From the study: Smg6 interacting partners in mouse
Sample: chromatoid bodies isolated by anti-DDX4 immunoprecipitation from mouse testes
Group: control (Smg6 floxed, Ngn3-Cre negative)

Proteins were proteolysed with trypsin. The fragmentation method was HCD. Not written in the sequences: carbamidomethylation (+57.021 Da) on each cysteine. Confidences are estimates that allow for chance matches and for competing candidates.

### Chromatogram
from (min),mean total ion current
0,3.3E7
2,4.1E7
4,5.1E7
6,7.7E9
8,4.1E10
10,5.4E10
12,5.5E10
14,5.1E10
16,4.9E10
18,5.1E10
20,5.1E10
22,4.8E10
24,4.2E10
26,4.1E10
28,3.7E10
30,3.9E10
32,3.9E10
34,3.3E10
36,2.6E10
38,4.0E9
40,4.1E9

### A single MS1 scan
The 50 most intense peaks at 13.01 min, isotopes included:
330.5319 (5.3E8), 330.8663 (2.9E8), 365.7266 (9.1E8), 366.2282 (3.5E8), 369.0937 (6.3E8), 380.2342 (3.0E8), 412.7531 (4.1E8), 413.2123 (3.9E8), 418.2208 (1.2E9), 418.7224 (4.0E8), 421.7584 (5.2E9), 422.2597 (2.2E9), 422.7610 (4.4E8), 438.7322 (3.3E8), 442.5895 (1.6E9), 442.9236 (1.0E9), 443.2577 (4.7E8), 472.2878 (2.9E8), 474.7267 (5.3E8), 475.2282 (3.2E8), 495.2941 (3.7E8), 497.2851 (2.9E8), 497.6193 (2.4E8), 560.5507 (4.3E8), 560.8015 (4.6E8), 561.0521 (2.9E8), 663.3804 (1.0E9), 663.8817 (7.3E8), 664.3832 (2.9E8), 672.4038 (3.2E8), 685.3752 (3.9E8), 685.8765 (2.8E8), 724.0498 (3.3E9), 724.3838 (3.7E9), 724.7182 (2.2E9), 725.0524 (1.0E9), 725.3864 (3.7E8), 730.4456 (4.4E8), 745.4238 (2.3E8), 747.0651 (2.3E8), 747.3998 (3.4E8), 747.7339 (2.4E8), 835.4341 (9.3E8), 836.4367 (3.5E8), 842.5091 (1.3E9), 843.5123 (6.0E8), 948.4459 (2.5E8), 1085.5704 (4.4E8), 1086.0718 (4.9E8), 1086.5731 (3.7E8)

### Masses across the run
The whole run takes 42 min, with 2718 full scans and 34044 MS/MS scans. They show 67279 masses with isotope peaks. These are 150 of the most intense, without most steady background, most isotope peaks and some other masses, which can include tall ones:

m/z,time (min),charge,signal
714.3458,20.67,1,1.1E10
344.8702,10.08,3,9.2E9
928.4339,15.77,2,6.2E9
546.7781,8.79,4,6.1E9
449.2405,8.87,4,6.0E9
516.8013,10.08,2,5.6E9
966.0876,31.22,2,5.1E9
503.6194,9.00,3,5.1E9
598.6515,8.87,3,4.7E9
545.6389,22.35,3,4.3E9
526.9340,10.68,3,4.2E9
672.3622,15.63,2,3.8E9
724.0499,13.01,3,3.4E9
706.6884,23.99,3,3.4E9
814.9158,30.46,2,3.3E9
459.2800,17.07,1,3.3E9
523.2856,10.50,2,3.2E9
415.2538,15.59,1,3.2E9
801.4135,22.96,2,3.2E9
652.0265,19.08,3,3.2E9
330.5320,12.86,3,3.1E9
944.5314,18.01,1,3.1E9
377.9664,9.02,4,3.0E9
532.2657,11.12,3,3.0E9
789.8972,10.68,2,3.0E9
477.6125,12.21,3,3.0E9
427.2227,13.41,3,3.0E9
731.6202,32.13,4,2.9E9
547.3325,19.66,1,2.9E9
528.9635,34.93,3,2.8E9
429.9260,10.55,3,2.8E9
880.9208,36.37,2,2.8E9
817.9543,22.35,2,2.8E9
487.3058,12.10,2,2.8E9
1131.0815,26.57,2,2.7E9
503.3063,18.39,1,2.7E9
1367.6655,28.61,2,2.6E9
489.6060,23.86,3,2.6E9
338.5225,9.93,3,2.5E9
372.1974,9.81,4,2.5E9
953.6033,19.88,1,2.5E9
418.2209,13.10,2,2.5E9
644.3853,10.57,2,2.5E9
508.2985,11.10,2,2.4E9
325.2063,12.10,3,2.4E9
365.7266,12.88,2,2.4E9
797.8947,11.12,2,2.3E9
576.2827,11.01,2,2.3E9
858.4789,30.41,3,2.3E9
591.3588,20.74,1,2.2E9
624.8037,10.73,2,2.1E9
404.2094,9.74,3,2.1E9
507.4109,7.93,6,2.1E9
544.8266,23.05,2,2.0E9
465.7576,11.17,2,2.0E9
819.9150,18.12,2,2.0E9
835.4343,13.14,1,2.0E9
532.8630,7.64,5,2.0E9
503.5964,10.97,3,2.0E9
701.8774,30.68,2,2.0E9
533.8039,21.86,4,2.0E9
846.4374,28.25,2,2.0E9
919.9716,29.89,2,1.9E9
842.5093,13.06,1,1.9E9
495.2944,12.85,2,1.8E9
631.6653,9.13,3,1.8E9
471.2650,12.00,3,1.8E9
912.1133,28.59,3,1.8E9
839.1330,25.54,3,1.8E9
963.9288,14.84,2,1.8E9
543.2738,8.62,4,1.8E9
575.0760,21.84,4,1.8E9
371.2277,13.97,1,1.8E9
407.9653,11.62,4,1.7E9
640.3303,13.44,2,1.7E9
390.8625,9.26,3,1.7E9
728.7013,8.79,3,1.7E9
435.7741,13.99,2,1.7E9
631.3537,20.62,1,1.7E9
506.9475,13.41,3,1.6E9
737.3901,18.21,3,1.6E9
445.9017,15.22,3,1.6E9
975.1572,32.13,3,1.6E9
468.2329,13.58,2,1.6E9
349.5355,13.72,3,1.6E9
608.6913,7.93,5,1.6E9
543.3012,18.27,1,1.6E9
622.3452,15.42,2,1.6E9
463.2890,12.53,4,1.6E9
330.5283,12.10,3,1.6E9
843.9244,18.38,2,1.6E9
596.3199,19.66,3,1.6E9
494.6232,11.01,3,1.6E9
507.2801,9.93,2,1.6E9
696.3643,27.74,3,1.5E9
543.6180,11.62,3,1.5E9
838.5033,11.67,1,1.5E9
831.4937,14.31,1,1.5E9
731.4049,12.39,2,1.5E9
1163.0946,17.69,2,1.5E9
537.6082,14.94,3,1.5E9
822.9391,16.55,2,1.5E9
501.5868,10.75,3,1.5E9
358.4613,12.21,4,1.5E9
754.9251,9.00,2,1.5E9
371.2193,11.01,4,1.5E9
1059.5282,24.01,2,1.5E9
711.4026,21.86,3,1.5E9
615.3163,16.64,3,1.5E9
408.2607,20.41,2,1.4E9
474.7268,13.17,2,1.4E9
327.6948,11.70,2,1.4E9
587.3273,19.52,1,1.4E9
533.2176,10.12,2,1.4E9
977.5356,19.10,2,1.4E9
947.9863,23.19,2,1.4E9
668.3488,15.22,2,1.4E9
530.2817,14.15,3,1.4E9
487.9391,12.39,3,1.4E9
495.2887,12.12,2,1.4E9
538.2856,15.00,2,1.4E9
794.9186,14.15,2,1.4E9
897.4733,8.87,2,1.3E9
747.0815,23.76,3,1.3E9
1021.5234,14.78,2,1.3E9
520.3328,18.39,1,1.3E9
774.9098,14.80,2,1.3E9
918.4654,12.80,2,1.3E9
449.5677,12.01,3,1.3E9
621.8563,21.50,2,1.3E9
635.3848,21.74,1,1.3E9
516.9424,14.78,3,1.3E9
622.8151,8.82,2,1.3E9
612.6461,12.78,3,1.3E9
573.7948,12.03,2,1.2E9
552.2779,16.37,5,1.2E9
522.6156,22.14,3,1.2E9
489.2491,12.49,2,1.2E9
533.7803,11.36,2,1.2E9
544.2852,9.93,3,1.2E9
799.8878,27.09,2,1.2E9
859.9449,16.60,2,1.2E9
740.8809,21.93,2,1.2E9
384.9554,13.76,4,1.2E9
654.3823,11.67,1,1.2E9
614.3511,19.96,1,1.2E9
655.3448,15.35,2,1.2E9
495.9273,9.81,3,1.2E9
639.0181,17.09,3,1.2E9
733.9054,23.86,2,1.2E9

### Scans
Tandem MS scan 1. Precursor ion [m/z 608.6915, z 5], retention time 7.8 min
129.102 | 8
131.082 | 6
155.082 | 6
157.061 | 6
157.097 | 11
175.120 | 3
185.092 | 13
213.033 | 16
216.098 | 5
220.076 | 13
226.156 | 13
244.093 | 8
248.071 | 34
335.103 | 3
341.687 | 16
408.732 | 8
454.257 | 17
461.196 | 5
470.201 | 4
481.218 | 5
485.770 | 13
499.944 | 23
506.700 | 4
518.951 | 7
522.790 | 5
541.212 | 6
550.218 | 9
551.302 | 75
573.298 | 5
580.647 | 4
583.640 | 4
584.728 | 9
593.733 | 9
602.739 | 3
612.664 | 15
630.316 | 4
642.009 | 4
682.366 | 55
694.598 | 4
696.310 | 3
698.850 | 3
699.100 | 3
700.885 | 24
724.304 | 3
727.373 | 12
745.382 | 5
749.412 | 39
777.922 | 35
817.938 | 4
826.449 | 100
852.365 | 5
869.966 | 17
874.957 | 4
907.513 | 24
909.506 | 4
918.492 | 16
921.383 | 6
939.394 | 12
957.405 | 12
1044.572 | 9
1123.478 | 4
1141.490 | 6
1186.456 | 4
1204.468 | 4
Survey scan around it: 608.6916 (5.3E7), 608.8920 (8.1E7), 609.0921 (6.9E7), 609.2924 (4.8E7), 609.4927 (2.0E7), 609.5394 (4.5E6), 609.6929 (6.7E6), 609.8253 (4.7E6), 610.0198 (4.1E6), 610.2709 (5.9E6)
Peptide matches:
- SCSQAGHAGSSSSPSPGPPMKHPKPSVHSR	fairly confident, 90%
Source protein: Nuclear transition protein 2 (Tnp2, P11378)
Ion assignments:
* 175.120 = y1
* 682.366 = y6
* 341.687 = y6 2+
* 907.513 = y8
* 454.257 = y8 2+
* 1044.572 = y9
* 522.790 = y9 2+
* 700.885 = y12 2+
* 749.412 = y13 2+
* 499.944 = y13 3+
* 777.922 = y14 2+
* 518.951 = y14 3+
* 826.449 = y15 2+
* 551.302 = y15 3+
* 869.966 = y16 2+
* 918.492 = y17 2+
* 612.664 = y17 3+
* 248.071 = b2
* 335.103 = b3
* 1204.468 = b13
* 602.739 = b13 2+
* 817.938 = y15-NH3 2+
* 506.700 = b11-H2O 2+
* 550.218 = b12-H2O 2+
* 1186.456 = b13-H2O
* 593.733 = b13-H2O 2+
* 220.076 = a2
* 155.082 = internal PG
* 157.097 = internal SP-CO
* 185.092 = internal SP
* 216.098 = internal SQ
* 226.156 = internal PK

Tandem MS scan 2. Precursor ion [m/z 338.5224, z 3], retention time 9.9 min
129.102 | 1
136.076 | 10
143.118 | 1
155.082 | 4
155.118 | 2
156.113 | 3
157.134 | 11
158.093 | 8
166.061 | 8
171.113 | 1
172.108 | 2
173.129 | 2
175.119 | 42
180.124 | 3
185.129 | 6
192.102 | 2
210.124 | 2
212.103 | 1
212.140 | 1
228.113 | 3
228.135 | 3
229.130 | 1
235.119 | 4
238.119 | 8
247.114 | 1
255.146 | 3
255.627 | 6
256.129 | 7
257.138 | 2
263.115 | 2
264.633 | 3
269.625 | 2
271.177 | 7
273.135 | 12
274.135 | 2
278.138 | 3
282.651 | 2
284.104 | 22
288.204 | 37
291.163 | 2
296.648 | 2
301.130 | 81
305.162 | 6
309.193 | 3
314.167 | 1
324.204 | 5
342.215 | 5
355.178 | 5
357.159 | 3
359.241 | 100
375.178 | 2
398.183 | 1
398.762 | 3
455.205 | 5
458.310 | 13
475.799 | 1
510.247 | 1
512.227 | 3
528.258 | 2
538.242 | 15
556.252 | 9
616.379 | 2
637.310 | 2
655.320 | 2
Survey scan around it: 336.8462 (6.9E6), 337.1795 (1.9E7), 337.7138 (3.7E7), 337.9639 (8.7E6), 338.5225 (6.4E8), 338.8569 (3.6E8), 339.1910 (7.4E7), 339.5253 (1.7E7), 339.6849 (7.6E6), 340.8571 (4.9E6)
Peptide matches:
- YHPGTVALR	confident, 99%
Source protein: a variant or close relative of Histone H3.3 (H3-3a, P84244)
Ion assignments:
* 175.119 = y1
* 288.204 = y2
* 359.241 = y3
* 180.124 = y3 2+
* 458.310 = y4
* 616.379 = y6
* 301.130 = b2
* 398.183 = b3
* 455.205 = b4
* 556.252 = b5
* 655.320 = b6
* 158.093 = y1-NH3
* 271.177 = y2-NH3
* 342.215 = y3-NH3
* 538.242 = b5-H2O
* 269.625 = b5-H2O 2+
* 637.310 = b6-H2O
* 273.135 = a2
* 528.258 = a5
* 143.118 = internal VA-CO
* 155.082 = internal PG
* 157.134 = internal AL-CO
* 171.113 = internal VA
* 185.129 = internal AL
* 235.119 = internal HP
* 238.119 = internal PGT-H2O
* 256.129 = internal PGT
* 136.076 = imm(Y)

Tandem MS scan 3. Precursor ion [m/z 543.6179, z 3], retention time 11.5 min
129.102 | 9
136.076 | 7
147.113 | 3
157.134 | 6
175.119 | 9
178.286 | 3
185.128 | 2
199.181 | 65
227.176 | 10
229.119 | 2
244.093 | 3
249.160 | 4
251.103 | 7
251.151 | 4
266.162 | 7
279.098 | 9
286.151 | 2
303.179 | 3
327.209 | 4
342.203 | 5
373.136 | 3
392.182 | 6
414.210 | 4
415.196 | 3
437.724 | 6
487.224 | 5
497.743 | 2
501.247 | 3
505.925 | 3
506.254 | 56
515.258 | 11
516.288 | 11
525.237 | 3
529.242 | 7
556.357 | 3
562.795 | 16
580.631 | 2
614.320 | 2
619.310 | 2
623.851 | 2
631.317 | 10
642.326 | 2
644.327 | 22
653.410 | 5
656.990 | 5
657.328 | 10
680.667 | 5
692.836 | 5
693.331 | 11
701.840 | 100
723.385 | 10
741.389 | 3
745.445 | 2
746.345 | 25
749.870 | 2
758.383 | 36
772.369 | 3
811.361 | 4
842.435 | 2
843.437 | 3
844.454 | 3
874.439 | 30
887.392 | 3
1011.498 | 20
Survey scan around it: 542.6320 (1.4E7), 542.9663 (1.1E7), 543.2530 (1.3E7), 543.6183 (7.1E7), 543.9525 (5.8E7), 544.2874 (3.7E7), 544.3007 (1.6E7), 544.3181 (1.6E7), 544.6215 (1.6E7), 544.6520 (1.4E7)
Peptide matches:
- LIDYIHKDDNVQR	confident, 99%
Source protein: Piwi-like protein 1 (Piwil1, Q9JMB7)
Ion assignments:
* 175.119 = y1
* 303.179 = y2
* 516.288 = y4
* 631.317 = y5
* 746.345 = y6
* 874.439 = y7
* 437.724 = y7 2+
* 1011.498 = y8
* 506.254 = y8 2+
* 562.795 = y9 2+
* 644.327 = y10 2+
* 701.840 = y11 2+
* 758.383 = y12 2+
* 505.925 = y12 3+
* 227.176 = b2
* 342.203 = b3
* 286.151 = y2-NH3
* 497.743 = y8-NH3 2+
* 692.836 = y11-H2O 2+
* 693.331 = y11-NH3 2+
* 749.870 = y12-NH3 2+
* 199.181 = a2
* 229.119 = internal ID
* 251.103 = internal DY-CO
* 251.151 = internal IH
* 266.162 = internal HK
* 279.098 = internal DY
* 392.182 = internal IDY
* 529.242 = internal DYIH
* 136.076 = imm(Y)

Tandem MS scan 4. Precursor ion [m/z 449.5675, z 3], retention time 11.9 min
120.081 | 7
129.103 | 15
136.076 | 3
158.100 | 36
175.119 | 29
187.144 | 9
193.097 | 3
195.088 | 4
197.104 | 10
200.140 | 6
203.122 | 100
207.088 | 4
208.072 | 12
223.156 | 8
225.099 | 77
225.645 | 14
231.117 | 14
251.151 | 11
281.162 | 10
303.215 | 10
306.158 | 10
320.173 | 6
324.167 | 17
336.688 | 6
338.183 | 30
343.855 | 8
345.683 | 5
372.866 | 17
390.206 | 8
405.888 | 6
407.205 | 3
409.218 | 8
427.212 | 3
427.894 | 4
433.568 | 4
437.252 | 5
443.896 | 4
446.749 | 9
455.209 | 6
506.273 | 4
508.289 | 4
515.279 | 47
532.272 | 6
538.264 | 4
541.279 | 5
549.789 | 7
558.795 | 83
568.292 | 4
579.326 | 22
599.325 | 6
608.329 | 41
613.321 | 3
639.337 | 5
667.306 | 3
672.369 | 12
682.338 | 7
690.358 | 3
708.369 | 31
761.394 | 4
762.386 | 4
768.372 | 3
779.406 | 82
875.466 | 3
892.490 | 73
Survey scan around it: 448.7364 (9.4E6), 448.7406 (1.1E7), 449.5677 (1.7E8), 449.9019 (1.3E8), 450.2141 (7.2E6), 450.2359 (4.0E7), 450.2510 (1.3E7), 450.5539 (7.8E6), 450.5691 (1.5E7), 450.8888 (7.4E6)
Peptide matches:
- MVSHLAEEFKR	confident, 99%
Source protein: Heat shock-related 70 kDa protein 2 (Hspa2, P17156)
Ion assignments:
* 175.119 = y1
* 303.215 = y2
* 225.645 = y3 2+
* 579.326 = y4
* 708.369 = y5
* 779.406 = y6
* 390.206 = y6 2+
* 892.490 = y7
* 446.749 = y7 2+
* 515.279 = y8 2+
* 343.855 = y8 3+
* 558.795 = y9 2+
* 372.866 = y9 3+
* 608.329 = y10 2+
* 405.888 = y10 3+
* 231.117 = b2
* 455.209 = b4
* 568.292 = b5
* 768.372 = b7
* 281.162 = y4-H2O 2+
* 690.358 = y5-H2O
* 345.683 = y5-H2O 2+
* 761.394 = y6-H2O
* 762.386 = y6-NH3
* 875.466 = y7-NH3
* 506.273 = y8-H2O 2+
* 549.789 = y9-H2O 2+
* 599.325 = y10-H2O 2+
* 203.122 = a2
* 427.212 = a4
* 443.896 = precursor-NH3 3+
* 197.104 = internal SH-CO
* 207.088 = internal SH-H2O
* 223.156 = internal HL-CO
* 225.099 = internal SH
* 251.151 = internal HL
* 306.158 = internal VSH-H2O
* 320.173 = internal SHL-H2O
* 324.167 = internal VSH
* 338.183 = internal SHL
* 409.218 = internal SHLA
* 437.252 = internal VSHL
* 120.081 = imm(F)

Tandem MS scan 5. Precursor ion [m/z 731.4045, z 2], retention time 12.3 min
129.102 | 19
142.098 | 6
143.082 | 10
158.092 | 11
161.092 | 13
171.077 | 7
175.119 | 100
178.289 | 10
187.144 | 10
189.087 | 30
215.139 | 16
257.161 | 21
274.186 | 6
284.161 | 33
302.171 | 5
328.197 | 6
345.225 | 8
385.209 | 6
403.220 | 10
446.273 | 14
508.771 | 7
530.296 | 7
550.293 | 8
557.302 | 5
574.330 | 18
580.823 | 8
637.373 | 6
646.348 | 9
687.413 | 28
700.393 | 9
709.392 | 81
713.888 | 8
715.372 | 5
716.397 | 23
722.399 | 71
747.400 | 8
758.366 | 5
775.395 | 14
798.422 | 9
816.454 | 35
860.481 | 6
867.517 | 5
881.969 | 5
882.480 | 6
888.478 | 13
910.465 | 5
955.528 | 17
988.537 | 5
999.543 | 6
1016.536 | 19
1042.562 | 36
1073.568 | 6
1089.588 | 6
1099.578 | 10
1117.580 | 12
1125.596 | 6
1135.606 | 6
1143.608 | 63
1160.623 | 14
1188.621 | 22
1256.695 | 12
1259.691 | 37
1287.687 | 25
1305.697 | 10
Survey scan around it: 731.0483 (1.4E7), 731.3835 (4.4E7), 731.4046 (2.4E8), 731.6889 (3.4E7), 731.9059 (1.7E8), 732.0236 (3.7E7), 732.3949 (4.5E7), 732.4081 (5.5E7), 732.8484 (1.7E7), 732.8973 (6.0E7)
Peptide matches:
- STITSREIQTAVR	confident, 99%
Source protein: Histone H2B type 1-A (H2bc1, P70696) (or a close relative)
Ion assignments:
* 175.119 = y1
* 274.186 = y2
* 345.225 = y3
* 446.273 = y4
* 574.330 = y5
* 687.413 = y6
* 816.454 = y7
* 530.296 = y9 2+
* 1160.623 = y10
* 580.823 = y10 2+
* 189.087 = b2
* 302.171 = b3
* 403.220 = b4
* 646.348 = b6
* 775.395 = b7
* 888.478 = b8
* 1016.536 = b9
* 508.771 = b9 2+
* 1117.580 = b10
* 1188.621 = b11
* 1287.687 = b12
* 158.092 = y1-NH3
* 257.161 = y2-NH3
* 328.197 = y3-NH3
* 557.302 = y5-NH3
* 955.528 = y8-NH3
* 1042.562 = y9-NH3
* 1143.608 = y10-NH3
* 1256.695 = y11-NH3
* 171.077 = b2-H2O
* 284.161 = b3-H2O
* 385.209 = b4-H2O
* 758.366 = b7-NH3
* 1099.578 = b10-H2O
* 550.293 = b10-H2O 2+
* 161.092 = a2
* 747.400 = a7
* 860.481 = a8
* 988.537 = a9
* 1089.588 = a10
* 1259.691 = a12
* 722.399 = precursor-H2O 2+
* 187.144 = internal TI-CO
* 215.139 = internal TI

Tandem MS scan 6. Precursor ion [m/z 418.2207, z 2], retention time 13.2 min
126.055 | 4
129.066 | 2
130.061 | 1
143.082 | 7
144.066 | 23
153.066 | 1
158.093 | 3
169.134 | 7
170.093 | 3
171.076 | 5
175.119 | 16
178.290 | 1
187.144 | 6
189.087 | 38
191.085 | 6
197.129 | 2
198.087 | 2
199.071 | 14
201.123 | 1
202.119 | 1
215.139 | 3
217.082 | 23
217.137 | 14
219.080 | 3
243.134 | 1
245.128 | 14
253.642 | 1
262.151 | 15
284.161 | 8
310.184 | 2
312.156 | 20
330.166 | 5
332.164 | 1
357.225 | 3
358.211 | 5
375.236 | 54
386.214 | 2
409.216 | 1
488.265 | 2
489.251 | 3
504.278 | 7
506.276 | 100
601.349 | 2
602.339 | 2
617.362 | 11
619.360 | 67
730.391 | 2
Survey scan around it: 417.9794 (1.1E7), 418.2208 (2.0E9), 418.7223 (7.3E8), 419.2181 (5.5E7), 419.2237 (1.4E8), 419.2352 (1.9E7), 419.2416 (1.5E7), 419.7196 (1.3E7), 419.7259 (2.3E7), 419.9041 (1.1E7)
Peptide matches:
- DTLMISR	confident, 99%
Ion assignments:
* 175.119 = y1
* 262.151 = y2
* 375.236 = y3
* 506.276 = y4
* 253.642 = y4 2+
* 619.360 = y5
* 310.184 = y5 2+
* 217.082 = b2
* 330.166 = b3
* 158.093 = y1-NH3
* 245.128 = y2-NH3
* 357.225 = y3-H2O
* 358.211 = y3-NH3
* 488.265 = y4-H2O
* 489.251 = y4-NH3
* 601.349 = y5-H2O
* 602.339 = y5-NH3
* 199.071 = b2-H2O
* 312.156 = b3-H2O
* 189.087 = a2
* 409.216 = precursor-H2O 2+
* 187.144 = internal TL-CO
* 197.129 = internal TL-H2O
* 201.123 = internal IS
* 215.139 = internal TL
* 332.164 = internal MIS

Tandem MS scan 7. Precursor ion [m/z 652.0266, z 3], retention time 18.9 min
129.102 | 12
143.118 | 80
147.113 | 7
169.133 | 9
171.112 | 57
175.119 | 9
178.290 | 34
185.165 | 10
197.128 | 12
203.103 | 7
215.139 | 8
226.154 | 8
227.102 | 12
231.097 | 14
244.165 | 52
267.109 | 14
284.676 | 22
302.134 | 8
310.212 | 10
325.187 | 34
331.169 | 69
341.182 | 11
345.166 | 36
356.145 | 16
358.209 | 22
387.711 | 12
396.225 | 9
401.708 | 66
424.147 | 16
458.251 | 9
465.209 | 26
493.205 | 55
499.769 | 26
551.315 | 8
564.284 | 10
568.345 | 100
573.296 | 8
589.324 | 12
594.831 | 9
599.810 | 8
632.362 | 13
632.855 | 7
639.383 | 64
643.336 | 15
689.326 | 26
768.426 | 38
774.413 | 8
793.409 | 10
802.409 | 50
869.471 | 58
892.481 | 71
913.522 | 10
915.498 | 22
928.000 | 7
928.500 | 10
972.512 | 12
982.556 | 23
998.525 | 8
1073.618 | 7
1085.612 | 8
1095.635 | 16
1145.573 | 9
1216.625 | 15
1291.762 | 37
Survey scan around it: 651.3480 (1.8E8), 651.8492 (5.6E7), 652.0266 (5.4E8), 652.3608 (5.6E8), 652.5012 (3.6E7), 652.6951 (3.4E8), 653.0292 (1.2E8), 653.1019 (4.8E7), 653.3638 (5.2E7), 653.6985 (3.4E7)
Peptide matches:
- VAPEEHPVLLTEAPLNPK	fairly confident, 95%
Source protein: Actin, cytoplasmic 2 (Actg1, P63260) (or a close relative)
Ion assignments:
* 147.113 = y1
* 244.165 = y2
* 358.209 = y3
* 568.345 = y5
* 284.676 = y5 2+
* 639.383 = y6
* 768.426 = y7
* 869.471 = y8
* 982.556 = y9
* 1095.635 = y10
* 1291.762 = y12
* 892.481 = y16 2+
* 928.000 = y17 2+
* 171.112 = b2
* 972.512 = b9
* 129.102 = y1-H2O
* 226.154 = y2-H2O
* 341.182 = y3-NH3
* 551.315 = y5-NH3
* 143.118 = a2
* 169.133 = internal PV-CO
* 197.128 = internal PV
* 203.103 = internal TE-CO
* 215.139 = internal LT
* 227.102 = internal PE
* 231.097 = internal TE
* 267.109 = internal EH
* 302.134 = internal TEA
* 310.212 = internal PVL
* 325.187 = internal PLN
* 356.145 = internal PEE
* 396.225 = internal APLN
* 493.205 = internal PEEH
* 689.326 = internal PEEHPV
* 928.500 = y17 2+ iso1

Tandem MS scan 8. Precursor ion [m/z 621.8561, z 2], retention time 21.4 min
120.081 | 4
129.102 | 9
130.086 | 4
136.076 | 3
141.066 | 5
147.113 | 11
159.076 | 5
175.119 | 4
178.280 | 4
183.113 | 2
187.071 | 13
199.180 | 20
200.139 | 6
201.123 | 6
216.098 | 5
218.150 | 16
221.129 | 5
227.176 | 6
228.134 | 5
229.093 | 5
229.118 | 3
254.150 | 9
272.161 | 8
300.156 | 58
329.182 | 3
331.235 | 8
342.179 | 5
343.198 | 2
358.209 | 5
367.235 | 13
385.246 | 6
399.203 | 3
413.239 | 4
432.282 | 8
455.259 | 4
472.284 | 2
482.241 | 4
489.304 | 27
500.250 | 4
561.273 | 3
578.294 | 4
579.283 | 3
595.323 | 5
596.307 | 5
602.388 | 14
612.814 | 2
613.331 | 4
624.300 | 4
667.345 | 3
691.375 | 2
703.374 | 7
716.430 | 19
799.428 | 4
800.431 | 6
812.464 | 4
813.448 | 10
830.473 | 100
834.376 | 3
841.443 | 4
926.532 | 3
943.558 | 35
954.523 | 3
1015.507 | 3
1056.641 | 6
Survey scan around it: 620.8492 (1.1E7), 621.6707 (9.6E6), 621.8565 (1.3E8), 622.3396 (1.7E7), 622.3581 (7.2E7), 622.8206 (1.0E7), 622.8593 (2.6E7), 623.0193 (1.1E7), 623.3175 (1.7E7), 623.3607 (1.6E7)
Peptide matches:
- ADLINNLGTIAK	confident, 99%
Source protein: Heat shock protein HSP 90-alpha (Hsp90aa1, P07901) (or a close relative)
Ion assignments:
* 147.113 = y1
* 218.150 = y2
* 331.235 = y3
* 432.282 = y4
* 489.304 = y5
* 602.388 = y6
* 716.430 = y7
* 830.473 = y8
* 943.558 = y9
* 472.284 = y9 2+
* 1056.641 = y10
* 187.071 = b2
* 300.156 = b3
* 413.239 = b4
* 129.102 = y1-H2O
* 130.086 = y1-NH3
* 200.139 = y2-H2O
* 201.123 = y2-NH3
* 812.464 = y8-H2O
* 813.448 = y8-NH3
* 926.532 = y9-NH3
* 624.300 = b6-NH3
* 159.076 = a2
* 272.161 = a3
* 385.246 = a4
* 199.180 = internal LI-CO
* 227.176 = internal LI
* 228.134 = internal IN
* 229.093 = internal NN
* 229.118 = internal DL
* 342.179 = internal INN
* 343.198 = internal GTIA
* 455.259 = internal LINN

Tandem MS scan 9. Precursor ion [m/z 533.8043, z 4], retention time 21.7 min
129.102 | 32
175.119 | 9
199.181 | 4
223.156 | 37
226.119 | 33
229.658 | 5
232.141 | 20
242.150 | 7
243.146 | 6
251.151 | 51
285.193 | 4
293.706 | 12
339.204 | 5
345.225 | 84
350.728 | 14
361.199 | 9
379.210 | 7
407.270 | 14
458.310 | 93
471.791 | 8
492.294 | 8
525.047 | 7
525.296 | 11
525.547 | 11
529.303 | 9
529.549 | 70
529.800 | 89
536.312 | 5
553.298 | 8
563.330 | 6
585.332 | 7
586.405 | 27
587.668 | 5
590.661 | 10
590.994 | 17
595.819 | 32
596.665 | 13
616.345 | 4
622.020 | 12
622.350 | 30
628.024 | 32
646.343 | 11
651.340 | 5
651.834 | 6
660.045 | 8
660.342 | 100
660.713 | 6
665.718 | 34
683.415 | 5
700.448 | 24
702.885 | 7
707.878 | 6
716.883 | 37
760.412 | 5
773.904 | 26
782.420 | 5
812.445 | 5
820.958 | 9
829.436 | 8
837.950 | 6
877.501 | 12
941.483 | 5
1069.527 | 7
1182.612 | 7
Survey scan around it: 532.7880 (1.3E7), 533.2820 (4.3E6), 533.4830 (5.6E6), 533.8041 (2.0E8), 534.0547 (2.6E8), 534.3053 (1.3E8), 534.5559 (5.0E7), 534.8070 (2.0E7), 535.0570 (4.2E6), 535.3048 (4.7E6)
Peptide matches:
- HLQLAIRNDEELNKLLGR	confident, 99%
Source protein: Histone H2A type 1-F (Hist1h2af, Q8CGP5) (or a close relative)
Ion assignments:
* 175.119 = y1
* 232.141 = y2
* 345.225 = y3
* 458.310 = y4
* 229.658 = y4 2+
* 586.405 = y5
* 293.706 = y5 2+
* 700.448 = y6
* 350.728 = y6 2+
* 407.270 = y7 2+
* 471.791 = y8 2+
* 536.312 = y9 2+
* 820.958 = y14 2+
* 877.501 = y15 2+
* 585.332 = y15 3+
* 628.024 = y16 3+
* 665.718 = y17 3+
* 251.151 = b2
* 379.210 = b3
* 492.294 = b4
* 563.330 = b5
* 595.819 = b10 2+
* 660.342 = b11 2+
* 716.883 = b12 2+
* 773.904 = b13 2+
* 837.950 = b14 2+
* 596.665 = b15 3+
* 285.193 = y5-NH3 2+
* 683.415 = y6-NH3
* 812.445 = y14-NH3 2+
* 361.199 = b3-H2O
* 651.340 = b11-H2O 2+
* 707.878 = b12-H2O 2+
* 829.436 = b14-NH3 2+
* 223.156 = a2
* 529.303 = precursor-H2O 4+
* 529.549 = precursor-NH3 4+
* 242.150 = internal LQ
* 243.146 = internal NK
* 529.800 = precursor-NH3 4+ iso1

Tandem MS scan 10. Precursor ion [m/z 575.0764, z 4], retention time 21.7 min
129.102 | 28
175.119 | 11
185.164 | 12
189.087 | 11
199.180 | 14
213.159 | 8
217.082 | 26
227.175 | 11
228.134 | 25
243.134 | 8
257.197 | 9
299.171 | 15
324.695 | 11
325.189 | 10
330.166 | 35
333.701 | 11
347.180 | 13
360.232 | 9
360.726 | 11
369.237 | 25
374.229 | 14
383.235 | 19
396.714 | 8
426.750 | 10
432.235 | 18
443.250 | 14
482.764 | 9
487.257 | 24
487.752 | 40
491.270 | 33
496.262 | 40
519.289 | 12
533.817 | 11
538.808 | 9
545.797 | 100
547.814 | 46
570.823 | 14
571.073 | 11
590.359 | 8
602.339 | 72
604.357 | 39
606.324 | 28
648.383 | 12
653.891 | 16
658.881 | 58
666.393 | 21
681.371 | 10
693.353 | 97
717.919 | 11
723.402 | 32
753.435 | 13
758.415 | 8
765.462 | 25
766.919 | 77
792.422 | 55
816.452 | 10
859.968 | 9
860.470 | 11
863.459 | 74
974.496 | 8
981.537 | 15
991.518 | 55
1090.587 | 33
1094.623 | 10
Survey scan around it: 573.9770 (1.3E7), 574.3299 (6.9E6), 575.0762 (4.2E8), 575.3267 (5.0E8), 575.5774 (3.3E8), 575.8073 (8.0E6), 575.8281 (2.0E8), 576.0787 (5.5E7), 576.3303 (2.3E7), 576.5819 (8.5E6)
Peptide matches:
- KKPAGPSVSELIVQAVSSSKER	confident, 99%
Source protein: Histone H1.1 (H1-1, P43275)
Ion assignments:
* 175.119 = y1
* 519.289 = y4
* 606.324 = y5
* 693.353 = y6
* 347.180 = y6 2+
* 792.422 = y7
* 396.714 = y7 2+
* 863.459 = y8
* 432.235 = y8 2+
* 991.518 = y9
* 496.262 = y9 2+
* 1090.587 = y10
* 545.797 = y10 2+
* 602.339 = y11 2+
* 658.881 = y12 2+
* 723.402 = y13 2+
* 766.919 = y14 2+
* 816.452 = y15 2+
* 859.968 = y16 2+
* 257.197 = b2
* 129.102 = b2 2+
* 666.393 = b7
* 333.701 = b7 2+
* 765.462 = b8
* 383.235 = b8 2+
* 426.750 = b9 2+
* 981.537 = b10
* 491.270 = b10 2+
* 1094.623 = b11
* 547.814 = b11 2+
* 604.357 = b12 2+
* 653.891 = b13 2+
* 717.919 = b14 2+
* 753.435 = b15 2+
* 974.496 = y9-NH3
* 487.257 = y9-H2O 2+
* 487.752 = y9-NH3 2+
* 648.383 = b7-H2O
* 324.695 = b7-H2O 2+
* 325.189 = b7-NH3 2+
* 374.229 = b8-H2O 2+
* 482.764 = b10-NH3 2+
* 538.808 = b11-H2O 2+
* 570.823 = precursor-NH3 4+
* 185.164 = internal IV-CO
* 189.087 = internal SE-CO
* 199.180 = internal LI-CO
* 213.159 = internal IV
* 217.082 = internal SE
* 227.175 = internal LI
* 228.134 = internal VQ
* 243.134 = internal EL
* 299.171 = internal VQA
* 330.166 = internal SEL
* 443.250 = internal SELI
* 571.073 = precursor-NH3 4+ iso1
* 860.470 = y16 2+ iso1

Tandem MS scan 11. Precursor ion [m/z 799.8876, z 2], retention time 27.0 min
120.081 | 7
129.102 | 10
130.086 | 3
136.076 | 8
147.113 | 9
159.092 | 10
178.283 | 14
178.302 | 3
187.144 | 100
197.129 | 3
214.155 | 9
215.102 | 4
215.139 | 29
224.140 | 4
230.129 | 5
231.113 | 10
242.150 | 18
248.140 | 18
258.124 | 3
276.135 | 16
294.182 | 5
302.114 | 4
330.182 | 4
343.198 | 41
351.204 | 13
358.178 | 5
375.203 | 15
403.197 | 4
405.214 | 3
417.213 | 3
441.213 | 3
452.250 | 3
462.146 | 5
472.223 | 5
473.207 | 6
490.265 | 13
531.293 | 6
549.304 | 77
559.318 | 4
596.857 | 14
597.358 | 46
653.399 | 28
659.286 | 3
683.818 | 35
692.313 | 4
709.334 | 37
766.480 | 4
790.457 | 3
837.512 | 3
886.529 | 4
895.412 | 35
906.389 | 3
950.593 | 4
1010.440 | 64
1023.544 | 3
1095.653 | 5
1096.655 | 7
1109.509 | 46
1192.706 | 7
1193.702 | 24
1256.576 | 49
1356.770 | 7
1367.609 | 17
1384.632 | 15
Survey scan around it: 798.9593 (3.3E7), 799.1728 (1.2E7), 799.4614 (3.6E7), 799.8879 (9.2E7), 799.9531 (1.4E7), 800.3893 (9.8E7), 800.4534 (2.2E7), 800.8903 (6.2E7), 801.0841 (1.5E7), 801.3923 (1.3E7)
Peptide matches:
- TIQFVDWCPTGFK	confident, 99%
Source protein: Tubulin alpha-1A chain (Tuba1a, P68369) (or a close relative)
Ion assignments:
* 147.113 = y1
* 294.182 = y2
* 351.204 = y3
* 452.250 = y4
* 549.304 = y5
* 709.334 = y6
* 895.412 = y7
* 1010.440 = y8
* 1109.509 = y9
* 1256.576 = y10
* 1384.632 = y11
* 215.139 = b2
* 343.198 = b3
* 490.265 = b4
* 129.102 = y1-H2O
* 130.086 = y1-NH3
* 531.293 = y5-H2O
* 692.313 = y6-NH3
* 1367.609 = y11-NH3
* 683.818 = y11-H2O 2+
* 197.129 = b2-H2O
* 187.144 = a2
* 214.155 = internal IQ-CO
* 215.102 = internal VD
* 242.150 = internal IQ
* 248.140 = internal QF-CO
* 276.135 = internal QF
* 302.114 = internal DW
* 375.203 = internal QFV
* 403.197 = internal PTGF
* 462.146 = internal DWC
* 120.081 = imm(F)
* 159.092 = imm(W)

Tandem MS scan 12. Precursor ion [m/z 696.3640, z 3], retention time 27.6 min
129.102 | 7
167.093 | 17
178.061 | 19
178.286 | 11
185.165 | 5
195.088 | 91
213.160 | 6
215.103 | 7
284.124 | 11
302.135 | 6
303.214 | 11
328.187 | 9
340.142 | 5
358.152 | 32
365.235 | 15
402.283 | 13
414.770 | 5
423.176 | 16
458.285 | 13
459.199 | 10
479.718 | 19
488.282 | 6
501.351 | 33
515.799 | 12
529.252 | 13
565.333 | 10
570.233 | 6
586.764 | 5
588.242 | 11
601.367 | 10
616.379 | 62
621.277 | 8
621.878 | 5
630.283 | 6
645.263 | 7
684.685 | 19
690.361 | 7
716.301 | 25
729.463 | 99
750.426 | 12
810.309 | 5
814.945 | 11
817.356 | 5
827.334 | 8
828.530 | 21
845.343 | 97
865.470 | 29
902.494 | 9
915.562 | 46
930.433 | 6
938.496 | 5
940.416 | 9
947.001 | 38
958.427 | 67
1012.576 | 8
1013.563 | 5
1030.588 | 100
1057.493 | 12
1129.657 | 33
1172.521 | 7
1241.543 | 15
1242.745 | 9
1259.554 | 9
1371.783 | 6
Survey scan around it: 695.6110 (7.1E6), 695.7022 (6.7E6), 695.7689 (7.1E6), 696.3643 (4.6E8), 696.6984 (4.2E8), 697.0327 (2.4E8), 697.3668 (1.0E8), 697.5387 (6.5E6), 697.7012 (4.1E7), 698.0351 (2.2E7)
Peptide matches:
- GHYTEGAELVDSVLDVVRK	confident, 99%
Source protein: Tubulin beta-4B chain (Tubb4b, P68372) (or a close relative)
Ion assignments:
* 303.214 = y2
* 402.283 = y3
* 501.351 = y4
* 616.379 = y5
* 729.463 = y6
* 365.235 = y6 2+
* 828.530 = y7
* 414.770 = y7 2+
* 915.562 = y8
* 458.285 = y8 2+
* 1030.588 = y9
* 515.799 = y9 2+
* 1129.657 = y10
* 565.333 = y10 2+
* 1242.745 = y11
* 621.878 = y11 2+
* 1371.783 = y12
* 750.426 = y14 2+
* 814.945 = y15 2+
* 865.470 = y16 2+
* 947.001 = y17 2+
* 195.088 = b2
* 358.152 = b3
* 459.199 = b4
* 588.242 = b5
* 645.263 = b6
* 716.301 = b7
* 845.343 = b8
* 423.176 = b8 2+
* 958.427 = b9
* 479.718 = b9 2+
* 1057.493 = b10
* 529.252 = b10 2+
* 1172.521 = b11
* 586.764 = b11 2+
* 1259.554 = b12
* 630.283 = b12 2+
* 129.102 = y1-H2O
* 1012.576 = y9-H2O
* 1013.563 = y9-NH3
* 938.496 = y17-NH3 2+
* 340.142 = b3-H2O
* 570.233 = b5-H2O
* 827.334 = b8-H2O
* 940.416 = b9-H2O
* 1241.543 = b12-H2O
* 621.277 = b12-H2O 2+
* 167.093 = a2
* 930.433 = a9
* 690.361 = precursor-H2O 3+
* 185.165 = internal LV-CO
* 213.160 = internal LV
* 215.103 = internal VD
* 284.124 = internal VDS-H2O
* 302.135 = internal VDS
* 328.187 = internal LVD

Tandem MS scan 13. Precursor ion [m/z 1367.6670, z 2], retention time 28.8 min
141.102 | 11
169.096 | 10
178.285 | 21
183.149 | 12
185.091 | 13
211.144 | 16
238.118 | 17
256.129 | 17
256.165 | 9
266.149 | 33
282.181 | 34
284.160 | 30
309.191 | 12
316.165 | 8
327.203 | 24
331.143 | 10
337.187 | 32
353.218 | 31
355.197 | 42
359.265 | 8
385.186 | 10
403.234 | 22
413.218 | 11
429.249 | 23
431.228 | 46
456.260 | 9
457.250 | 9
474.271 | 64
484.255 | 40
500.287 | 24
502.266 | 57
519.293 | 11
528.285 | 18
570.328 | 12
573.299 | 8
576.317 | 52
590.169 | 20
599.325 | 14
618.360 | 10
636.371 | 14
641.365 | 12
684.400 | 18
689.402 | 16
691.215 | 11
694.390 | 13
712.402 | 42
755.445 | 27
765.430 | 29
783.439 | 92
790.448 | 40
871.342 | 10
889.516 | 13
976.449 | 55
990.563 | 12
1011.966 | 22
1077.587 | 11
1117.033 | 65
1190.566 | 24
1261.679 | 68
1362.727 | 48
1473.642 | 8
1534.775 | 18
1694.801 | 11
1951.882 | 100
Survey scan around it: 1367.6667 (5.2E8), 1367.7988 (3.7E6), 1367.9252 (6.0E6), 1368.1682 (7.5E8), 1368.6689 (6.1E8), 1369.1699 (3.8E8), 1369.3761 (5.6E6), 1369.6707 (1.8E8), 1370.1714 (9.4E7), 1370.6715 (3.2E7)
Peptide matches:
- APSVFPLAPCCGDTPSSTVTLGCLVK	confident, 99%
Ion assignments:
* 359.265 = y3
* 519.293 = y4
* 576.317 = y5
* 689.402 = y6
* 790.448 = y7
* 889.516 = y8
* 990.563 = y9
* 1077.587 = y10
* 1261.679 = y12
* 1362.727 = y13
* 1534.775 = y15
* 1694.801 = y16
* 1951.882 = y18
* 976.449 = y18 2+
* 1011.966 = y19 2+
* 1117.033 = y21 2+
* 1190.566 = y22 2+
* 169.096 = b2
* 256.129 = b3
* 355.197 = b4
* 502.266 = b5
* 712.402 = b7
* 783.439 = b8
* 1473.642 = b14
* 238.118 = b3-H2O
* 337.187 = b4-H2O
* 484.255 = b5-H2O
* 694.390 = b7-H2O
* 765.430 = b8-H2O
* 141.102 = a2
* 327.203 = a4
* 474.271 = a5
* 755.445 = a8
* 183.149 = internal PL-CO
* 185.091 = internal PS
* 211.144 = internal PL
* 266.149 = internal PSV-H2O
* 282.181 = internal PLA
* 284.160 = internal PSV
* 331.143 = internal LGC
* 429.249 = internal FPLA
* 431.228 = internal PSVF
* 590.169 = internal PCCGD
* 641.365 = internal PSVFPL
* 691.215 = internal PCCGDT

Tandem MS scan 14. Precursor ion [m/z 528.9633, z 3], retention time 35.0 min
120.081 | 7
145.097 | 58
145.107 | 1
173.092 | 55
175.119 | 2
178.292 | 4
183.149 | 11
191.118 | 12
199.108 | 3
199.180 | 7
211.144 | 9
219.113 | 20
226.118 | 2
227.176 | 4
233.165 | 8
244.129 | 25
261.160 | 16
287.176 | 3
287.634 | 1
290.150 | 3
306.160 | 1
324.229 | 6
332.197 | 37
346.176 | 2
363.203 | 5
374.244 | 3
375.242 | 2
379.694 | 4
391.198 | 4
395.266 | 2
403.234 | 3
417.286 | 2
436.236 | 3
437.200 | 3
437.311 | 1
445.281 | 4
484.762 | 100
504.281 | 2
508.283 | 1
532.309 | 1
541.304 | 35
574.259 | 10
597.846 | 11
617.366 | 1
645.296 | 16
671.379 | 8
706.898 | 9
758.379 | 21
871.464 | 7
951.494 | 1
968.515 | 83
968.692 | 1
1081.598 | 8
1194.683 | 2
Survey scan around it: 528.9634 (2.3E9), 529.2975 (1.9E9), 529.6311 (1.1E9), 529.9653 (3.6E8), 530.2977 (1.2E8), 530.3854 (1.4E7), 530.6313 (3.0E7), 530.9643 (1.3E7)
Peptide matches:
- TAAFLLPILAHMMR	confident, 99%
Source protein: ATP-dependent RNA helicase DDX4 (Ddx4, Q61496)
Ion assignments:
* 175.119 = y1
* 306.160 = y2
* 437.200 = y3
* 574.259 = y4
* 287.634 = y4 2+
* 645.296 = y5
* 758.379 = y6
* 379.694 = y6 2+
* 871.464 = y7
* 436.236 = y7 2+
* 968.515 = y8
* 484.762 = y8 2+
* 1081.598 = y9
* 541.304 = y9 2+
* 1194.683 = y10
* 597.846 = y10 2+
* 671.379 = y11 2+
* 706.898 = y12 2+
* 173.092 = b2
* 244.129 = b3
* 391.198 = b4
* 504.281 = b5
* 617.366 = b6
* 951.494 = y8-NH3
* 226.118 = b3-H2O
* 145.097 = a2
* 363.203 = a4
* 183.149 = internal LP-CO
* 191.118 = internal AF-CO
* 199.180 = internal LL-CO
* 211.144 = internal LP
* 219.113 = internal AF
* 227.176 = internal LL
* 233.165 = internal FL-CO
* 261.160 = internal FL
* 290.150 = internal AAF
* 324.229 = internal LLP
* 332.197 = internal AFL
* 374.244 = internal FLL
* 395.266 = internal PILA
* 403.234 = internal AAFL
* 437.311 = internal LLPI
* 445.281 = internal AFLL
* 120.081 = imm(F)

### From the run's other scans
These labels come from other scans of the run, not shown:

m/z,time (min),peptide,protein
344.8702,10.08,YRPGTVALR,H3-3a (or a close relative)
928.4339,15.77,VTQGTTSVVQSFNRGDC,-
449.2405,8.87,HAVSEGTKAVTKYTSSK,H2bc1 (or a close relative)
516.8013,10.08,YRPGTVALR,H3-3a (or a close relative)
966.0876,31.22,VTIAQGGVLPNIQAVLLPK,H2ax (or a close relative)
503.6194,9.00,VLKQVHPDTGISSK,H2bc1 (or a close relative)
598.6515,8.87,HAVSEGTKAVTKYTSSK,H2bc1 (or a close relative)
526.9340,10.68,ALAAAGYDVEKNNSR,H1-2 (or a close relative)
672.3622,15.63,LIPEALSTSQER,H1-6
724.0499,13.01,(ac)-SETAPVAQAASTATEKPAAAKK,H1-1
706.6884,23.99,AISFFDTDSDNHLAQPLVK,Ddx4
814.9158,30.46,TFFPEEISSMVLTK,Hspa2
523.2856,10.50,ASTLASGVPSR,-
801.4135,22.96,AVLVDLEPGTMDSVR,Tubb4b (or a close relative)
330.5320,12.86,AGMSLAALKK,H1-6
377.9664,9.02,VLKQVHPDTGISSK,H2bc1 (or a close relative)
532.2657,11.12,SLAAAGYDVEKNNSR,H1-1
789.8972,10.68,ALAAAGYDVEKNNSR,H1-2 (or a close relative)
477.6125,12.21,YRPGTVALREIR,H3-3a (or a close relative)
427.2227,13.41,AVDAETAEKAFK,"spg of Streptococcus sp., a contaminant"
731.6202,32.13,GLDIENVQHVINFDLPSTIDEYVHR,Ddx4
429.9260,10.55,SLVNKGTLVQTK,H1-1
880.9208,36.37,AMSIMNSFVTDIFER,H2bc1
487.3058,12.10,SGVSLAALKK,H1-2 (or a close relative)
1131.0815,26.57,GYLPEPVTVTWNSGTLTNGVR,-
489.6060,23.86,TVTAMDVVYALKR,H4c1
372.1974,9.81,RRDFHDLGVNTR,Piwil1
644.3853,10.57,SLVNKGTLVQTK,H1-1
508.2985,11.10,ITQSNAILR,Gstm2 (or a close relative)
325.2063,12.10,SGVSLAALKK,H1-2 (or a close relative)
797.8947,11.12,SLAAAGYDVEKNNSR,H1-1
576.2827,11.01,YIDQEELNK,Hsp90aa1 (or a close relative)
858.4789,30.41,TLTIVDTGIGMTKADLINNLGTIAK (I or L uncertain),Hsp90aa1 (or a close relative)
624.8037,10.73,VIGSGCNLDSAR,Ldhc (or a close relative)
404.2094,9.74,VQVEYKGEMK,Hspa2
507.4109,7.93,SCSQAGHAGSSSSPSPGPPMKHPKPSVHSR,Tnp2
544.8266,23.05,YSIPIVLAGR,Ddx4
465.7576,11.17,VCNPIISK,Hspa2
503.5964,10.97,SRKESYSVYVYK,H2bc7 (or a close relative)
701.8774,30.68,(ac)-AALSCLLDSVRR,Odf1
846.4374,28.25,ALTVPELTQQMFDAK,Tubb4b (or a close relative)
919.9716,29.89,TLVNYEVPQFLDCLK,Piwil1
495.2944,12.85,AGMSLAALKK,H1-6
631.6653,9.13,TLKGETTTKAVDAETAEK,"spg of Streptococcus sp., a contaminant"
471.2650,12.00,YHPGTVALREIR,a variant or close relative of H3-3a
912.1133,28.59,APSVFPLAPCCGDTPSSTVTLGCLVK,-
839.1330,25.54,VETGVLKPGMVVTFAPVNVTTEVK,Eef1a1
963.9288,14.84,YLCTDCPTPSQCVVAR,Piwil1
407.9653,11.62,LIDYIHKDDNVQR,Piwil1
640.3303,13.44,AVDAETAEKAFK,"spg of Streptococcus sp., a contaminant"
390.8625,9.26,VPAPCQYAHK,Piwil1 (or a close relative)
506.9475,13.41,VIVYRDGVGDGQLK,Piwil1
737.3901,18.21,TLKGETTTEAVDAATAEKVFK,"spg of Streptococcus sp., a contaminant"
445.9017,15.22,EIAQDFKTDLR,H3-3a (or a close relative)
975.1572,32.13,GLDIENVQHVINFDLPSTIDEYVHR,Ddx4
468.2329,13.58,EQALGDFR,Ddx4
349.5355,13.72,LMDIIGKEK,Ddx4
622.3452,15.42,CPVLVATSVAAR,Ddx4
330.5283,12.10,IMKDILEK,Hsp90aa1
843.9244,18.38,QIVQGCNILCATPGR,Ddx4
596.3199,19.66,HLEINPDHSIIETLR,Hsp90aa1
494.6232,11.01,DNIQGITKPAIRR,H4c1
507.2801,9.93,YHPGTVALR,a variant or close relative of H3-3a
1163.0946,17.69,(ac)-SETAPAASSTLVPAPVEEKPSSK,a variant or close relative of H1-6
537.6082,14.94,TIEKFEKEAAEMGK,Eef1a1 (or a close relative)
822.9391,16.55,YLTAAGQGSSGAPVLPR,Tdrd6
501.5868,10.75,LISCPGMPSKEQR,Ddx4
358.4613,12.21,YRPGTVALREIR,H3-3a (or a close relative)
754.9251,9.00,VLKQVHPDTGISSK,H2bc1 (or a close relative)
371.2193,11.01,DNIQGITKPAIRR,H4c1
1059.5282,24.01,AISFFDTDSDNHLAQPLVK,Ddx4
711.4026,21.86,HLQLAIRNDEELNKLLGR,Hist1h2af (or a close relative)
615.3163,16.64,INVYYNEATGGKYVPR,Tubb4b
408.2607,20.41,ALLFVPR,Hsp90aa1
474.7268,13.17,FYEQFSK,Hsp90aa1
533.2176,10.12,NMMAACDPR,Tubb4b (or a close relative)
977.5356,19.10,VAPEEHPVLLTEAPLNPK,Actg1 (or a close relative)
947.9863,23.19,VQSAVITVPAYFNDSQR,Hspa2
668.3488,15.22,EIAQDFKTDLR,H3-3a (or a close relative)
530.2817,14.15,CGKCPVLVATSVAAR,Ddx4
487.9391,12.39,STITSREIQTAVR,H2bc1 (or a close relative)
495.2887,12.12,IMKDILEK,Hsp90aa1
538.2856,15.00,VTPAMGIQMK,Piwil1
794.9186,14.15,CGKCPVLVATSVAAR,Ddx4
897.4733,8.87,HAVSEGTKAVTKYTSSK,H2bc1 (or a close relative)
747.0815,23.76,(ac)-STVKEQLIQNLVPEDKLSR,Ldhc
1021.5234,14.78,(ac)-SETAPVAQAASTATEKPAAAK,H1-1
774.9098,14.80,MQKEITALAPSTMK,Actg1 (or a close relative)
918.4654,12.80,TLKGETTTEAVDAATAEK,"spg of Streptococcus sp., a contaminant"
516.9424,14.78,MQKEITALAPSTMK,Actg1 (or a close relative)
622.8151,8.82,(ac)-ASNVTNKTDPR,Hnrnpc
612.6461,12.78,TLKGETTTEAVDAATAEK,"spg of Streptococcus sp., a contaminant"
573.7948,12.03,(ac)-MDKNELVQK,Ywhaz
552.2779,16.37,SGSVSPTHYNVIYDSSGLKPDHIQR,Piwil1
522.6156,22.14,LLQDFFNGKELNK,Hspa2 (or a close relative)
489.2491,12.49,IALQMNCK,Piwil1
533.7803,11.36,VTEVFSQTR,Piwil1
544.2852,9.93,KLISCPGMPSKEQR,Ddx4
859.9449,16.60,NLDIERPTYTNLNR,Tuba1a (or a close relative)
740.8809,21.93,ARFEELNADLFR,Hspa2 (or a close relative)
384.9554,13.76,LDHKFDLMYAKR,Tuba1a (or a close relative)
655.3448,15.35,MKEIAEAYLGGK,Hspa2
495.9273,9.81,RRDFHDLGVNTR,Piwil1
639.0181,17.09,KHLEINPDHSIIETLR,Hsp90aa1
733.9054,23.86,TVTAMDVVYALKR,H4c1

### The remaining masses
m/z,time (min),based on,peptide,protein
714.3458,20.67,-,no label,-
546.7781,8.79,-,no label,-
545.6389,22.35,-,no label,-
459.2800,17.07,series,"probably an ethoxylated polymer, in a series with steps of C2H4O",-
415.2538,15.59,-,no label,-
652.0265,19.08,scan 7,VAPEEHPVLLTEAPLNPK,Actg1 (or a close relative)
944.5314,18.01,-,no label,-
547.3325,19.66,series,"probably an ethoxylated polymer, in a series with steps of C2H4O",-
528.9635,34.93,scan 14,TAAFLLPILAHMMR,Ddx4
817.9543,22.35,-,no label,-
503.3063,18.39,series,"probably an ethoxylated polymer, in a series with steps of C2H4O",-
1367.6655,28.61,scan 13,APSVFPLAPCCGDTPSSTVTLGCLVK,-
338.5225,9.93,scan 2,YHPGTVALR,a variant or close relative of H3-3a
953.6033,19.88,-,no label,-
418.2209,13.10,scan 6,DTLMISR,-
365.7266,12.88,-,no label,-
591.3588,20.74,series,"probably an ethoxylated polymer, in a series with steps of C2H4O",-
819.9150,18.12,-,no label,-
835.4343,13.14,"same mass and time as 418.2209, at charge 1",DTLMISR,-
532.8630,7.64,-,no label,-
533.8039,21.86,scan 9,HLQLAIRNDEELNKLLGR,Hist1h2af (or a close relative)
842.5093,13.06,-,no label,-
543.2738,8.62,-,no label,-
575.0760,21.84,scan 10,KKPAGPSVSELIVQAVSSSKER,H1-1
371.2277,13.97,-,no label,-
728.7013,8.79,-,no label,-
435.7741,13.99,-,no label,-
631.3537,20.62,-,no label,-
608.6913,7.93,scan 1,SCSQAGHAGSSSSPSPGPPMKHPKPSVHSR,Tnp2
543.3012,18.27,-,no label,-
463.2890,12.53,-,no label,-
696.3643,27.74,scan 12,GHYTEGAELVDSVLDVVRK,Tubb4b (or a close relative)
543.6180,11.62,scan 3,LIDYIHKDDNVQR,Piwil1
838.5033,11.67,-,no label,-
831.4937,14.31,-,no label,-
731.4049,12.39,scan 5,STITSREIQTAVR,H2bc1 (or a close relative)
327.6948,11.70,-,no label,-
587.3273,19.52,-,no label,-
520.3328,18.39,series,"probably an ethoxylated polymer, in a series with steps of C2H4O",-
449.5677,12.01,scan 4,MVSHLAEEFKR,Hspa2
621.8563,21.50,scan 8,ADLINNLGTIAK,Hsp90aa1 (or a close relative)
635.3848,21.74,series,"probably an ethoxylated polymer, in a series with steps of C2H4O",-
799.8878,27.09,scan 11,TIQFVDWCPTGFK,Tuba1a (or a close relative)
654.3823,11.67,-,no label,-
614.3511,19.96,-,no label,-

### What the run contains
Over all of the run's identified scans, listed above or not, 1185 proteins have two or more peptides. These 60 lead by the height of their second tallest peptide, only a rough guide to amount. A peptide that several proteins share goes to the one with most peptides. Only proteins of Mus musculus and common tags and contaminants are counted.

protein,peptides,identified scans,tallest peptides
"Histone H2B type 1-A (H2bc1, P70696)",31,99,1.4E10 6.0E9 5.1E9
"Histone H2AX (H2ax, P27661)",21,47,1.1E10 5.1E9 1.0E9
"Heat shock-related 70 kDa protein 2 (Hspa2, P17156)",64,181,3.5E9 3.3E9 2.1E9
"Histone H3.3 (H3-3a, P84244) (or a close relative)",27,83,9.2E9 3.3E9 3.0E9
"Histone H1t (H1-6, Q07133)",19,34,3.8E9 3.1E9 1.5E9
"Histone H1.1 (H1-1, P43275)",18,39,3.4E9 3.0E9 2.8E9
"ATP-dependent RNA helicase DDX4 (Ddx4, Q61496)",79,191,3.4E9 2.9E9 2.8E9
"Histone H1.2 (H1-2, P15864)",30,56,4.2E9 2.8E9 1.1E9
"Actin, cytoplasmic 2 (Actg1, P63260)",38,159,3.2E9 2.7E9 2.5E9
"Trypsin (P00761, Sus scrofa), a common contaminant",7,28,6.2E9 2.7E9 2.4E9
"Heat shock protein HSP 90-alpha (Hsp90aa1, P07901)",76,304,2.6E9 2.3E9 2.3E9
"Elongation factor 1-alpha 1 (Eef1a1, P10126)",37,104,2.4E9 2.2E9 1.8E9
"Tubulin beta-4B chain (Tubb4b, P68372)",41,133,3.2E9 2.0E9 1.5E9
"Histone H2B type 1-F/J/L (H2bc7, P10853) (or a close relative)",9,30,6.2E9 2.0E9 1.2E9
"Piwi-like protein 1 (Piwil1, Q9JMB7)",106,266,2.5E9 1.9E9 1.8E9
"Histone H4 (H4c1, P62806)",23,52,2.6E9 1.9E9 1.6E9
"Immunoglobulin G-binding protein G (spg, P06654, Streptococcus sp.), a common contaminant",19,51,3.0E9 1.8E9 1.6E9
"Tubulin alpha-1A chain (Tuba1a, P68369) (or a close relative)",33,118,1.5E9 1.4E9 1.2E9
"L-lactate dehydrogenase C chain (Ldhc, P00342)",28,57,2.1E9 1.3E9 8.0E8
"Tudor domain-containing protein 6 (Tdrd6, P61407)",144,311,1.5E9 9.9E8 8.7E8
"Endoplasmin (Hsp90b1, P08113)",57,145,9.8E8 9.8E8 9.5E8
"Glycerol-3-phosphate phosphatase (Pgp, Q8CHP8)",25,58,9.7E8 8.4E8 6.5E8
"Tubulin alpha-3 chain (Tuba3a, P05214)",10,21,2.0E9 8.3E8 4.8E8
"Transitional endoplasmic reticulum ATPase (Vcp, Q01853)",66,118,9.4E8 7.3E8 4.9E8
"Phosphoglycerate mutase 2 (Pgam2, O70250)",19,31,9.0E8 6.8E8 6.7E8
"Piwi-like protein 2 (Piwil2, Q8CDG1)",63,110,1.1E9 6.2E8 4.1E8
"T-complex protein 1 subunit gamma (Cct3, P80318)",36,60,6.8E8 6.2E8 5.4E8
"Histone H2A.V (H2az2, Q3THW5)",10,44,1.1E9 6.1E8 3.3E8
"Poly(rC)-binding protein 1 (Pcbp1, P60335)",20,40,6.8E8 6.1E8 4.6E8
"Polyadenylate-binding protein 1 (Pabpc1, P29341)",56,90,6.4E8 6.0E8 4.5E8
"Glutathione S-transferase Mu 1 (Gstm1, P10649)",16,28,6.9E8 5.8E8 2.9E8
"Heterogeneous nuclear ribonucleoprotein M (Hnrnpm, Q9D0E1)",39,60,6.5E8 5.6E8 3.9E8
"Fatty acid-binding protein 9 (Fabp9, O08716)",14,23,6.2E8 5.4E8 5.0E8
"Peptidyl-prolyl cis-trans isomerase A (Ppia, P17742)",14,27,7.6E8 5.3E8 3.5E8
"Beta-globin (Hbb-bs, A8DUK4)",7,10,5.7E8 5.3E8 1.8E8
"14-3-3 protein zeta/delta (Ywhaz, P63101)",19,35,1.2E9 5.1E8 3.7E8
"Tudor domain-containing protein 1 (Tdrd1, Q99MV1)",65,124,6.1E8 5.0E8 4.8E8
"Triokinase/FMN cyclase (Tkfc, Q8VC30)",33,62,5.3E8 5.0E8 4.3E8
"Alpha globin 1 (Hba-a1, Q91VB8)",10,15,5.1E8 4.8E8 3.3E8
"Solute carrier family 2, facilitated glucose transporter member 3 (Slc2a3, P32037)",7,11,7.0E8 4.8E8 4.4E8
"Heat shock 70 kDa protein 4L (Hspa4l, P48722)",62,117,5.1E8 4.7E8 4.7E8
"Histone H2A type 2-A (Hist2h2aa1, Q6GSS7) (or a close relative)",8,19,9.5E8 4.7E8 7.7E7
"Outer dense fiber protein 1 (Odf1, Q61999)",9,14,2.0E9 4.7E8 3.1E8
"PC4 and SFRS1-interacting protein (Psip1, Q99JF8)",38,84,1.1E9 4.5E8 4.1E8
"T-complex protein 1 subunit eta (Cct7, P80313)",34,53,4.6E8 4.4E8 3.2E8
"Endoplasmic reticulum chaperone BiP (Hspa5, P20029)",30,54,1.3E9 4.3E8 3.8E8
"GTP-binding nuclear protein Ran (Ran, P62827)",15,27,6.5E8 4.3E8 4.1E8
"Phosphatidylethanolamine-binding protein 1 (Pebp1, P70296)",13,23,4.3E8 4.3E8 3.4E8
"T-complex protein 1 subunit epsilon (Cct5, P80316)",40,73,6.7E8 4.1E8 2.9E8
"T-complex protein 1 subunit theta (Cct8, P42932)",34,52,6.2E8 4.1E8 3.5E8
"14-3-3 protein epsilon (Ywhae, P62259)",13,28,6.3E8 4.0E8 2.7E8
"Nucleophosmin (Npm1, Q61937)",13,29,5.3E8 3.9E8 3.7E8
"Eukaryotic initiation factor 4A-I (Eif4a1, P60843)",18,22,5.5E8 3.9E8 3.6E8
"T-complex protein 1 subunit zeta (Cct6a, P80317)",24,51,5.0E8 3.7E8 3.6E8
"Heterogeneous nuclear ribonucleoproteins A2/B1 (Hnrnpa2b1, O88569)",19,34,4.8E8 3.7E8 3.3E8
"Heterogeneous nuclear ribonucleoprotein A3 (Hnrnpa3, Q8BG05)",17,31,4.0E8 3.7E8 2.5E8
"Serine/arginine-rich splicing factor 3 (Srsf3, P84104)",6,12,3.9E8 3.7E8 1.8E8
"T-complex protein 1 subunit alpha (Tcp1, P11983)",43,79,8.3E8 3.6E8 3.6E8
"Glyceraldehyde-3-phosphate dehydrogenase (Gapdh, P16858)",20,38,4.6E8 3.6E8 3.3E8
"Fructose-bisphosphate aldolase A (Aldoa, P05064)",20,32,5.5E8 3.5E8 2.5E8